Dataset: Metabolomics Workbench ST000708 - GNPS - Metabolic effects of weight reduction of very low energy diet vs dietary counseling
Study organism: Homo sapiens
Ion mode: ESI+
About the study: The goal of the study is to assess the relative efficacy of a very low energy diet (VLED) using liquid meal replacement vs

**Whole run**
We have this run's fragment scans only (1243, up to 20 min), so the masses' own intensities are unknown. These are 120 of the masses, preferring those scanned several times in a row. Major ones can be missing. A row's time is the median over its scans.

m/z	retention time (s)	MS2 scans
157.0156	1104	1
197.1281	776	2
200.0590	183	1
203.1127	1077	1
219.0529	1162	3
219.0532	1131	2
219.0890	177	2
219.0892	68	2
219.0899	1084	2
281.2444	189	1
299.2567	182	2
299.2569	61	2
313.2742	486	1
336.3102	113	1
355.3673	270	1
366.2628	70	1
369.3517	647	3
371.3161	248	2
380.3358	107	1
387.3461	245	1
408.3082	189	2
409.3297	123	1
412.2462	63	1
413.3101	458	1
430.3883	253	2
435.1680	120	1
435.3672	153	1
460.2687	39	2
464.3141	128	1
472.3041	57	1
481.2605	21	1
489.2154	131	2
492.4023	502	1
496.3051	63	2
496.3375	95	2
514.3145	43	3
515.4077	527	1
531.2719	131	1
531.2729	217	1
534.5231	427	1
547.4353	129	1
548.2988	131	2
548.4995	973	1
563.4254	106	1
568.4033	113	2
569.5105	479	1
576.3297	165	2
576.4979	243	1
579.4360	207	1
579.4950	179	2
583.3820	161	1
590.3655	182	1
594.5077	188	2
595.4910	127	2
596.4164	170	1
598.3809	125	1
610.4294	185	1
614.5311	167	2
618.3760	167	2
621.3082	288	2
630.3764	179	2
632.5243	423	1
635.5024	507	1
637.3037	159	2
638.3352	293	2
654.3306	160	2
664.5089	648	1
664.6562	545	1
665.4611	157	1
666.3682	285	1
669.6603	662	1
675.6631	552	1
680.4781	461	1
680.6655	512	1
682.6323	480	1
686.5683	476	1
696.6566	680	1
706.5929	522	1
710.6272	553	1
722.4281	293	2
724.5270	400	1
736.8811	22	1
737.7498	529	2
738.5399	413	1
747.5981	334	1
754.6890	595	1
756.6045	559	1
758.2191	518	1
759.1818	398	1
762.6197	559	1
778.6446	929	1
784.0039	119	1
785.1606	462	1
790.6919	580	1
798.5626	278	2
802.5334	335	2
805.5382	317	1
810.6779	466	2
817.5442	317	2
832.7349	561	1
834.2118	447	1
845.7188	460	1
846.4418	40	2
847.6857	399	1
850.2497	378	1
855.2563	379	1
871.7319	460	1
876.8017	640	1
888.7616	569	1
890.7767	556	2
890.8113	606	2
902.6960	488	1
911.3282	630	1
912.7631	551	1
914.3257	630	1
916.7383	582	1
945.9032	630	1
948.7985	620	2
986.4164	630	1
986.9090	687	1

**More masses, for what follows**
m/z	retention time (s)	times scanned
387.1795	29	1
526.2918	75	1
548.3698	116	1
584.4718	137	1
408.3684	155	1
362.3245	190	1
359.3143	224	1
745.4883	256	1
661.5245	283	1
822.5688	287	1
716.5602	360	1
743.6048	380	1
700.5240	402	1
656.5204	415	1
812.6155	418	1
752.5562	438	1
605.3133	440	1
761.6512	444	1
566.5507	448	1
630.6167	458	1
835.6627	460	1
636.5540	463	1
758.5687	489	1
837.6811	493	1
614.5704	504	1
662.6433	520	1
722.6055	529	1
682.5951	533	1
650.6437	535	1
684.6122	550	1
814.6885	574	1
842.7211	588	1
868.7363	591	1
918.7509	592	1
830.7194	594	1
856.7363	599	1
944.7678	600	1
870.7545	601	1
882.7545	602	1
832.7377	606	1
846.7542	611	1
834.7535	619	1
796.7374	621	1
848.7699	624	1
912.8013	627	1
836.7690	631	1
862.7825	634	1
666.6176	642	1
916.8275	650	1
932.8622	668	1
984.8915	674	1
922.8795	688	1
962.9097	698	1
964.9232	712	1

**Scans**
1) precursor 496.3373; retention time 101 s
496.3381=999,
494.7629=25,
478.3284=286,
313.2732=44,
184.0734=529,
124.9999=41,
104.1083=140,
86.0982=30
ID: Fragment formulas: 478.3284 C24H49NO6P+, 313.2732 C19H37O3+, 184.0734 C5H15NO4P+, 124.9999 C2H6O4P+. [M+H]+ of LPC 16:0, C24H50NO7P (rule-based lipid annotation).

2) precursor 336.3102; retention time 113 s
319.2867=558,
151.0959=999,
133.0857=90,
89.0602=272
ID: [M+NH4]+ of C18H38O4; probably Triethylene Glycol Monododecyl Ether, CCCCCCCCCCCCOCCOCCOCCO or a near isomer. Likely class: Organooxygen compounds.

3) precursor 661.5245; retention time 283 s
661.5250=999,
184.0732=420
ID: sphingomyelin; SM 31:1;O2; C36H73N2O6P; [M+H]+. Sum composition; the individual chains are not resolved.

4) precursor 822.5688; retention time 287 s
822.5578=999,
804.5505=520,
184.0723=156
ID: Fragments: 804.5505 C46H79NO8P+, 184.0723 C5H15NO4P+. Likely the lipid PC 38:6;O (C46H80NO9P, [M+H]+).

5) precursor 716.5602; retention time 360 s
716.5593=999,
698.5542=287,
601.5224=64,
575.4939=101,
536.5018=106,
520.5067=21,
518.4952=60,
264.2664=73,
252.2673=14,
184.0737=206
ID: Fragments: 601.5224 C39H69O4+, 536.5018 C34H66NO3+, 184.0737 C5H15NO4P+. Level 3: PC O-32:2 | C40H78NO7P | [M+H]+.

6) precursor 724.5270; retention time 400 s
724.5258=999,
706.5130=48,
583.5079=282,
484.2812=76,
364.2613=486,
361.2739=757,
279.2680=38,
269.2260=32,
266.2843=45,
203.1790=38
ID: Losses from the precursor: C2H8NO4P to 583.5079. Fragment formulas: 583.5079 C39H67O3+, 364.2613 C18H39NO4P+, 361.2739 C23H37O3+. A weak lead: PE O-36:5, C41H74NO7P, [M+H]+.

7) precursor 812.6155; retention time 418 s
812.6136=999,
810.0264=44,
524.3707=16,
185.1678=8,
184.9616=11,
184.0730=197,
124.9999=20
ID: Fragments are those of a phosphatidylcholine. Mass fits PC 38:3, C46H86NO8P, as [M+H]+. Sum composition; the individual chains are not resolved.

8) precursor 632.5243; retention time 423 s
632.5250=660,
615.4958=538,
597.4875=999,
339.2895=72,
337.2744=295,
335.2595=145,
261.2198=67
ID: Fragments: 615.4958 C39H67O5+, 597.4875 C39H65O4+, 339.2895 C21H39O3+, 337.2744 C21H37O3+, 335.2595 C21H35O3+. Level 3: DG 18:2_18:3 | C39H66O5 | [M+NH4]+.

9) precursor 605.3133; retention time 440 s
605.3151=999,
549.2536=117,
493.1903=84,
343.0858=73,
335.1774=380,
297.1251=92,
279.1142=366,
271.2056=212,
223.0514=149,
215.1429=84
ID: Assigned product ions: 335.1774 C19H28O3P+, 271.2056 C19H27O+, 223.0514 C11H12O3P+, 215.1429 C15H19O+. Formula C33H50O6P2, ion [M+H]+. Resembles Bis (2,4-di-tert-butylphenyl) pentaerythritol diphosphite (CC(C)(C)c1ccc(OP2OCC3(CO2)COP(Oc2ccc(C(C)(C)C)cc2C(C)(C)C)OC3)c(C(C)(C)C)c1) but not peak for peak; possibly an isomer.

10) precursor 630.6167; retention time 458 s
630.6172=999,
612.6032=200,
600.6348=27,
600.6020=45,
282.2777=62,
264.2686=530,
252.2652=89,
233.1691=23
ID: Cer 18:1;O2/24:1, C42H81NO3, [M+H-H2O]+; ceramide by its class-specific fragments.

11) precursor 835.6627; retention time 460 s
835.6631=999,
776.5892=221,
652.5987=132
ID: [M+Na]+ of SM 42:2;O2, C47H93N2O6P.

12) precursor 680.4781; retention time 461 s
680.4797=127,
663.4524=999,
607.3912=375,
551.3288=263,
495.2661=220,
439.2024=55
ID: Losses from the precursor: NH3 to 663.4524. [M+NH4]+ of C42H63O4P, probably Tris(2,4-di-tert-butylphenyl)phosphate, CC(C)(C)c1ccc(OP(=O)(Oc2ccc(C(C)(C)C)cc2C(C)(C)C)Oc2ccc(C(C)(C)C)cc2C(C)(C)C)c(C(C)(C)C)c1. Likely class: Organic phosphoric acids and derivatives.
Structure candidates for C42H63O4P [M+NH4]+, most likely first: Tris(2,4-di-tert-butylphenyl)phosphate, CC(C)(C)c1ccc(OP(=O)(Oc2ccc(C(C)(C)C)cc2C(C)(C)C)Oc2ccc(C(C)(C)C)cc2C(C)(C)C)c(C(C)(C)C)c1 (0.73); tris(3,5-ditert-butylphenyl) phosphate, CC(C)(C)c1cc(OP(=O)(Oc2cc(C(C)(C)C)cc(C(C)(C)C)c2)Oc2cc(C(C)(C)C)cc(C(C)(C)C)c2)cc(C(C)(C)C)c1 (0.04); none of these (0.23)

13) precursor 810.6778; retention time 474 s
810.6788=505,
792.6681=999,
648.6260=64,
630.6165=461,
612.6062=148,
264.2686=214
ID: Losses from the precursor: H2O to 792.6681, C6H12O6 to 630.6165. A weak lead: HexCer 42:2;O2, C48H91NO8, [M+H]+.

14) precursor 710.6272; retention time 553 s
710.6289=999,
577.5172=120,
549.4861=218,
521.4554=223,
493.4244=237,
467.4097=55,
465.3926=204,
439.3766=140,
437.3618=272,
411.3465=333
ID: Lipid: TG 40:1 (C43H80O6, [M+NH4]+).

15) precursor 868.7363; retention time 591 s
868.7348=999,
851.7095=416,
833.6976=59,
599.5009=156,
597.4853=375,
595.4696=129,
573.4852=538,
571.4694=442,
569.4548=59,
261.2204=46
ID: triacylglycerol; TG 52:6; C55H94O6; [M+NH4]+. Only the total of carbons and double bonds is known.

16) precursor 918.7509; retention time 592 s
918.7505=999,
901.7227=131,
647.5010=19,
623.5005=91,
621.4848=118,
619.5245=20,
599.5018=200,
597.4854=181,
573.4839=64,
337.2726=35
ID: Level 3: TG 56:9 | C59H96O6 | [M+NH4]+.

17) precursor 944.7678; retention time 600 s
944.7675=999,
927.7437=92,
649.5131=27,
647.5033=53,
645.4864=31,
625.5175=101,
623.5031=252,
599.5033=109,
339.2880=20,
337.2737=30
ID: Lipid: TG 58:10 (C61H98O6, [M+NH4]+).

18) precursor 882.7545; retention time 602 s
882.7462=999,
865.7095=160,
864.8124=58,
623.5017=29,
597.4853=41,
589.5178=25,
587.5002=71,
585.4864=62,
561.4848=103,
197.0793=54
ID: Assigned ions: 597.4853 C39H65O4+, 587.5002 C38H67O4+, 585.4864 C38H65O4+, 561.4848 C36H65O4+. Lipid: TG 53:6 (C56H96O6, [M+NH4]+).

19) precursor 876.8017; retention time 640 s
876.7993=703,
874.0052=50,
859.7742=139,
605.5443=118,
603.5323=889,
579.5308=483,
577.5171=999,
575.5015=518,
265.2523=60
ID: Peaks explained: 603.5323 C39H71O4+, 577.5171 C37H69O4+. Level 3: TG 52:2 | C55H102O6 | [M+NH4]+.

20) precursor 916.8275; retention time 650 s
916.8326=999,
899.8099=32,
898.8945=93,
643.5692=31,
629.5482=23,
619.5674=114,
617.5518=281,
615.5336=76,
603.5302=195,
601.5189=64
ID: triacylglycerol; TG 55:3; C58H106O6; [M+NH4]+.

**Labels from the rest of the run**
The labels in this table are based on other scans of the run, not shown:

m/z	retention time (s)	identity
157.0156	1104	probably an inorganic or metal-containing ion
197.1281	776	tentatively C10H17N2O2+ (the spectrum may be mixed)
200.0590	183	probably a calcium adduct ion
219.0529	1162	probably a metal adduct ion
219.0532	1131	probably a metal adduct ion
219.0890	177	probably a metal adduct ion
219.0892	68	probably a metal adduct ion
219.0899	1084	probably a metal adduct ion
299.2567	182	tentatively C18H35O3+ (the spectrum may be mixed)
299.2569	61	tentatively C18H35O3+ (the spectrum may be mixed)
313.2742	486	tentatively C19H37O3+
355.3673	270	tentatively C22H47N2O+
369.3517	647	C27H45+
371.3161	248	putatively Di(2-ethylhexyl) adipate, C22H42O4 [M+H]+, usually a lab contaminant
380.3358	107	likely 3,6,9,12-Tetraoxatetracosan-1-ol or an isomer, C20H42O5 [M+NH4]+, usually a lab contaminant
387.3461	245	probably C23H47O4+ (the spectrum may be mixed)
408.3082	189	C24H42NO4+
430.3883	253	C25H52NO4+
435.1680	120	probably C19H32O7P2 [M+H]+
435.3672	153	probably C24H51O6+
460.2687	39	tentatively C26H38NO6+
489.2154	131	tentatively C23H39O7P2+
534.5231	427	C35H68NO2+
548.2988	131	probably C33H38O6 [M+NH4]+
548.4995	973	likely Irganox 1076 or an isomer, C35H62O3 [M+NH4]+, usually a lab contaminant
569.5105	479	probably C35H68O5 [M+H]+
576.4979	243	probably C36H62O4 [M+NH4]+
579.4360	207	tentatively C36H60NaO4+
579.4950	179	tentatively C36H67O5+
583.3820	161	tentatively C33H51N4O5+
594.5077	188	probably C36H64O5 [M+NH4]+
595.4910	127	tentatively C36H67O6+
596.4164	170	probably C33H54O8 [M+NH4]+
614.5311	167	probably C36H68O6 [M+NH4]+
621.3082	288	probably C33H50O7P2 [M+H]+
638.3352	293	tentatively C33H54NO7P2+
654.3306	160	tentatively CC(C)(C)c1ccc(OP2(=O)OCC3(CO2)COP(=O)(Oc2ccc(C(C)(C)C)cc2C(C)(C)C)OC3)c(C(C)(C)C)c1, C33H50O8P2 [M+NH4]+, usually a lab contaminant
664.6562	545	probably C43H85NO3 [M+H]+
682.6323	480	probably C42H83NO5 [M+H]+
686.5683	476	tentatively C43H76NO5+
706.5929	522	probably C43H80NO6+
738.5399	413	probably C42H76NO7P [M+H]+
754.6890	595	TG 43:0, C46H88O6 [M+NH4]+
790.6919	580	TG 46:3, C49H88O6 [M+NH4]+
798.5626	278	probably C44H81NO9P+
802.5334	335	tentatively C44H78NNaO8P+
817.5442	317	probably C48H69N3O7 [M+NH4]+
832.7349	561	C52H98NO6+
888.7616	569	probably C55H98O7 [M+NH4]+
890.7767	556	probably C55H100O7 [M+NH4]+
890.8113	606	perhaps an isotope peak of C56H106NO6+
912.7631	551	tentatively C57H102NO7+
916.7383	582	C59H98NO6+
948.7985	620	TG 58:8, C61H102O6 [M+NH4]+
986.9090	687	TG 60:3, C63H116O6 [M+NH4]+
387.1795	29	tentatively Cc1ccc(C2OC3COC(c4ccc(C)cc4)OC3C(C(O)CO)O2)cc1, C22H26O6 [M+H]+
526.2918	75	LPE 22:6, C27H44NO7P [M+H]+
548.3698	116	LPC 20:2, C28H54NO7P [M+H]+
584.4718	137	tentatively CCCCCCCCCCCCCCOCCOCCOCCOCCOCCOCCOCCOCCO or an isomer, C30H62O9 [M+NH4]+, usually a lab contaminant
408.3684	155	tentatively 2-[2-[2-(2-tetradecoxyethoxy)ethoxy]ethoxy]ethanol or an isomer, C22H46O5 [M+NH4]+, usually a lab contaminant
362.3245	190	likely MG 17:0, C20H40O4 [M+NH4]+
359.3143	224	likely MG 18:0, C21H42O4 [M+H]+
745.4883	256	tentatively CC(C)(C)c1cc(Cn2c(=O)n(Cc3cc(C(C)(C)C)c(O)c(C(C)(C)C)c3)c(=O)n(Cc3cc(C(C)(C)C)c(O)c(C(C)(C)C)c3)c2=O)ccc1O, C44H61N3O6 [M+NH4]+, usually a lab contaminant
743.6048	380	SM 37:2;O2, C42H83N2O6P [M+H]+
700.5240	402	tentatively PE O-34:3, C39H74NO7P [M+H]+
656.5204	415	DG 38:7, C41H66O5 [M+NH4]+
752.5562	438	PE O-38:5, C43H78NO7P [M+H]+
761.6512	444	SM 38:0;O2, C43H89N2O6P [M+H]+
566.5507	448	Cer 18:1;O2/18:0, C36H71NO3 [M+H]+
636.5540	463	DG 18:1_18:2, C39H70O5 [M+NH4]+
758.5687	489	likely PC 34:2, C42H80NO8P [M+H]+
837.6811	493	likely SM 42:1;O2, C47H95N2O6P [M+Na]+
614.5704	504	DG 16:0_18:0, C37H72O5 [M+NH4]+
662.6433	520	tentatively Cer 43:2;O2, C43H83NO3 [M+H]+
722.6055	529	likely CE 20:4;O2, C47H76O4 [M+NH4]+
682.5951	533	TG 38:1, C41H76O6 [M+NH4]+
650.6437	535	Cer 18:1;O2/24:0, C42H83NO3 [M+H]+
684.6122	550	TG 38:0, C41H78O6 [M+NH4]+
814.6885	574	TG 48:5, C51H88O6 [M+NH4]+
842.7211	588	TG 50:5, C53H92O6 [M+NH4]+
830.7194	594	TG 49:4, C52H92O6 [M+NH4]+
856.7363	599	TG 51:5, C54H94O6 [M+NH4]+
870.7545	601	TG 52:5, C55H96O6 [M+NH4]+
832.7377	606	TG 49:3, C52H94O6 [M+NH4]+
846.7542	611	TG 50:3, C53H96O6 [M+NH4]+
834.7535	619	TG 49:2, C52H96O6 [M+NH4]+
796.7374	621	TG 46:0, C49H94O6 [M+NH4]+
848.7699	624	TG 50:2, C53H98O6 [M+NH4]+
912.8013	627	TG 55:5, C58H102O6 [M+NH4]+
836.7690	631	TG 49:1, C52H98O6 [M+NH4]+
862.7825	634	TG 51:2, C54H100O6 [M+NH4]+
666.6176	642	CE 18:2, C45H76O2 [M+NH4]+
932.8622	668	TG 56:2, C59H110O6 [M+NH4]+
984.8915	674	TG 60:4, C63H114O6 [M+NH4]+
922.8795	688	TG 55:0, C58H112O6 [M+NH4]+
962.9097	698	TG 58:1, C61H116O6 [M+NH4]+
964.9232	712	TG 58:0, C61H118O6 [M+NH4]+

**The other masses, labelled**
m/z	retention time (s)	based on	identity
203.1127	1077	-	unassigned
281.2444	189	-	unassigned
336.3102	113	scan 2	likely Triethylene Glycol Monododecyl Ether or an isomer, C18H38O4 [M+NH4]+, usually a lab contaminant
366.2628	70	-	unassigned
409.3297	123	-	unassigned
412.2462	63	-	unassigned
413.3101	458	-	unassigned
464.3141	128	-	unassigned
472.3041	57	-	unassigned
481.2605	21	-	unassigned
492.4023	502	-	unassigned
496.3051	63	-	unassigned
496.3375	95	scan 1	LPC 16:0, C24H50NO7P [M+H]+
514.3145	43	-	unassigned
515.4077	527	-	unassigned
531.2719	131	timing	probably [M+H]+ of the molecule that gives 548.2988 (C33H38O6)
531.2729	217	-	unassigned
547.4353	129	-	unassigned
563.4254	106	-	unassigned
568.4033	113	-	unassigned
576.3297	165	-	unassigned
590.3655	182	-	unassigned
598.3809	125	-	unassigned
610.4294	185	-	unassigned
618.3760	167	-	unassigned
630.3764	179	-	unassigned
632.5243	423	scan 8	DG 18:2_18:3, C39H66O5 [M+NH4]+
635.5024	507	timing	probably [M+K]+ of the molecule that gives 614.5704 (DG 16:0_18:0)
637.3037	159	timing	probably [M+H]+ of the molecule that gives 654.3306 (C33H50O8P2), usually a lab contaminant
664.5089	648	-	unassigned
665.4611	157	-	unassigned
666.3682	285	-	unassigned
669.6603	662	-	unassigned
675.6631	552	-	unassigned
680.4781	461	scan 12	likely Tris(2,4-di-tert-butylphenyl)phosphate, C42H63O4P [M+NH4]+, usually a lab contaminant
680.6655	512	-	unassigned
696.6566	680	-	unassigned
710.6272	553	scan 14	TG 40:1, C43H80O6 [M+NH4]+
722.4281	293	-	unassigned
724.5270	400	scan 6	tentatively PE O-36:5, C41H74NO7P [M+H]+
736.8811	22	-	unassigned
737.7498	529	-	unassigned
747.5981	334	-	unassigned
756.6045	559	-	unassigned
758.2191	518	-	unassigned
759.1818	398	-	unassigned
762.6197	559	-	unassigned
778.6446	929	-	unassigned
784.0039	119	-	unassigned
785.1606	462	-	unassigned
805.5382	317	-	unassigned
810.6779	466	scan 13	tentatively HexCer 42:2;O2, C48H91NO8 [M+H]+
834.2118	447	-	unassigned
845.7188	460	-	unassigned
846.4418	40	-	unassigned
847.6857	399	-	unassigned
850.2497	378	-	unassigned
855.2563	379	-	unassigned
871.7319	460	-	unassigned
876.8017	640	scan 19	TG 52:2, C55H102O6 [M+NH4]+
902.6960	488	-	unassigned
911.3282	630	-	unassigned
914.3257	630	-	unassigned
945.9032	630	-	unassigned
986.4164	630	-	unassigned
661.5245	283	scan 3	SM 31:1;O2, C36H73N2O6P [M+H]+
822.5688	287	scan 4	likely PC 38:6;O, C46H80NO9P [M+H]+
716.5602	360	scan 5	PC O-32:2, C40H78NO7P [M+H]+
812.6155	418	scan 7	PC 38:3, C46H86NO8P [M+H]+
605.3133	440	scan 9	tentatively Bis (2,4-di-tert-butylphenyl) pentaerythritol diphosphite or an isomer, C33H50O6P2 [M+H]+, usually a lab contaminant
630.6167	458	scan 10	Cer 18:1;O2/24:1, C42H81NO3 [M+H-H2O]+
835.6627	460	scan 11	SM 42:2;O2, C47H93N2O6P [M+Na]+
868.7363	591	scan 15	TG 52:6, C55H94O6 [M+NH4]+
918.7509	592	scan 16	TG 56:9, C59H96O6 [M+NH4]+
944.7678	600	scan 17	TG 58:10, C61H98O6 [M+NH4]+
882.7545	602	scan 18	TG 53:6, C56H96O6 [M+NH4]+
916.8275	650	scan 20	TG 55:3, C58H106O6 [M+NH4]+

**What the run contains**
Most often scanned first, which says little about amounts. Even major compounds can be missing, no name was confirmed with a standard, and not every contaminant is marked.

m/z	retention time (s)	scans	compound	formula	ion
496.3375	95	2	LPC 16:0	C24H50NO7P	[M+H]+
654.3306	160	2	tentatively CC(C)(C)c1ccc(OP2(=O)OCC3(CO2)COP(=O)(Oc2ccc(C(C)(C)C)cc2C(C)(C)C)OC3)c(C(C)(C)C)c1, usually a lab contaminant	C33H50O8P2	[M+NH4]+
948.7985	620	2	TG 58:8	C61H102O6	[M+NH4]+
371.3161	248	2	putatively Di(2-ethylhexyl) adipate, usually a lab contaminant	C22H42O4	[M+H]+
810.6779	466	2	tentatively HexCer 42:2;O2	C48H91NO8	[M+H]+
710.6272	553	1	TG 40:1	C43H80O6	[M+NH4]+
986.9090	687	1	TG 60:3	C63H116O6	[M+NH4]+
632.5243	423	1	DG 18:2_18:3	C39H66O5	[M+NH4]+
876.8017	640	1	TG 52:2	C55H102O6	[M+NH4]+
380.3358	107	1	likely 3,6,9,12-Tetraoxatetracosan-1-ol or an isomer, usually a lab contaminant	C20H42O5	[M+NH4]+
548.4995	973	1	likely Irganox 1076 or an isomer, usually a lab contaminant	C35H62O3	[M+NH4]+
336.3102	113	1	likely Triethylene Glycol Monododecyl Ether or an isomer, usually a lab contaminant	C18H38O4	[M+NH4]+
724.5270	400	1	tentatively PE O-36:5	C41H74NO7P	[M+H]+
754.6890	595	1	TG 43:0	C46H88O6	[M+NH4]+
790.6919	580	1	TG 46:3	C49H88O6	[M+NH4]+
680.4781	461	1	likely Tris(2,4-di-tert-butylphenyl)phosphate, usually a lab contaminant	C42H63O4P	[M+NH4]+
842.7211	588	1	TG 50:5	C53H92O6	[M+NH4]+
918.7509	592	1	TG 56:9	C59H96O6	[M+NH4]+
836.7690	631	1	TG 49:1	C52H98O6	[M+NH4]+
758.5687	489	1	likely PC 34:2	C42H80NO8P	[M+H]+
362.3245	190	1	likely MG 17:0	C20H40O4	[M+NH4]+
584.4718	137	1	tentatively CCCCCCCCCCCCCCOCCOCCOCCOCCOCCOCCOCCOCCO or an isomer, usually a lab contaminant	C30H62O9	[M+NH4]+
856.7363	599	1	TG 51:5	C54H94O6	[M+NH4]+
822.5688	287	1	likely PC 38:6;O	C46H80NO9P	[M+H]+
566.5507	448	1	Cer 18:1;O2/18:0	C36H71NO3	[M+H]+
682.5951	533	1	TG 38:1	C41H76O6	[M+NH4]+
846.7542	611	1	TG 50:3	C53H96O6	[M+NH4]+
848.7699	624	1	TG 50:2	C53H98O6	[M+NH4]+
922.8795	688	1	TG 55:0	C58H112O6	[M+NH4]+
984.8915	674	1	TG 60:4	C63H114O6	[M+NH4]+
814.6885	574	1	TG 48:5	C51H88O6	[M+NH4]+
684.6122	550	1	TG 38:0	C41H78O6	[M+NH4]+
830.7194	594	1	TG 49:4	C52H92O6	[M+NH4]+
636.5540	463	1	DG 18:1_18:2	C39H70O5	[M+NH4]+
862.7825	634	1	TG 51:2	C54H100O6	[M+NH4]+
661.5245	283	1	SM 31:1;O2	C36H73N2O6P	[M+H]+
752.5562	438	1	PE O-38:5	C43H78NO7P	[M+H]+
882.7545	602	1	TG 53:6	C56H96O6	[M+NH4]+
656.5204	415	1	DG 38:7	C41H66O5	[M+NH4]+
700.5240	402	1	tentatively PE O-34:3	C39H74NO7P	[M+H]+
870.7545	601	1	TG 52:5	C55H96O6	[M+NH4]+
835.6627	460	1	SM 42:2;O2	C47H93N2O6P	[M+Na]+
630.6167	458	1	Cer 18:1;O2/24:1	C42H81NO3	[M+H-H2O]+
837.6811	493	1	likely SM 42:1;O2	C47H95N2O6P	[M+Na]+
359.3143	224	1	likely MG 18:0	C21H42O4	[M+H]+
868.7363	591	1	TG 52:6	C55H94O6	[M+NH4]+
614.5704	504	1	DG 16:0_18:0	C37H72O5	[M+NH4]+
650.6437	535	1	Cer 18:1;O2/24:0	C42H83NO3	[M+H]+
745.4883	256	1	tentatively CC(C)(C)c1cc(Cn2c(=O)n(Cc3cc(C(C)(C)C)c(O)c(C(C)(C)C)c3)c(=O)n(Cc3cc(C(C)(C)C)c(O)c(C(C)(C)C)c3)c2=O)ccc1O, usually a lab contaminant	C44H61N3O6	[M+NH4]+
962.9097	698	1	TG 58:1	C61H116O6	[M+NH4]+
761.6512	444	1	SM 38:0;O2	C43H89N2O6P	[M+H]+
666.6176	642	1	CE 18:2	C45H76O2	[M+NH4]+
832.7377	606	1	TG 49:3	C52H94O6	[M+NH4]+
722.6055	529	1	likely CE 20:4;O2	C47H76O4	[M+NH4]+
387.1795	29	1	tentatively Cc1ccc(C2OC3COC(c4ccc(C)cc4)OC3C(C(O)CO)O2)cc1	C22H26O6	[M+H]+
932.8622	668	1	TG 56:2	C59H110O6	[M+NH4]+
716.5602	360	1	PC O-32:2	C40H78NO7P	[M+H]+
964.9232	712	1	TG 58:0	C61H118O6	[M+NH4]+
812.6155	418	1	PC 38:3	C46H86NO8P	[M+H]+
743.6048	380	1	SM 37:2;O2	C42H83N2O6P	[M+H]+
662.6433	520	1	tentatively Cer 43:2;O2	C43H83NO3	[M+H]+
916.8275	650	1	TG 55:3	C58H106O6	[M+NH4]+
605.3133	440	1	tentatively Bis (2,4-di-tert-butylphenyl) pentaerythritol diphosphite or an isomer, usually a lab contaminant	C33H50O6P2	[M+H]+
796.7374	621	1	TG 46:0	C49H94O6	[M+NH4]+
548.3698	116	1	LPC 20:2	C28H54NO7P	[M+H]+
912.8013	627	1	TG 55:5	C58H102O6	[M+NH4]+
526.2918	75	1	LPE 22:6	C27H44NO7P	[M+H]+
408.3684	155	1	tentatively 2-[2-[2-(2-tetradecoxyethoxy)ethoxy]ethoxy]ethanol or an isomer, usually a lab contaminant	C22H46O5	[M+NH4]+
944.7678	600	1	TG 58:10	C61H98O6	[M+NH4]+
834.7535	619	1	TG 49:2	C52H96O6	[M+NH4]+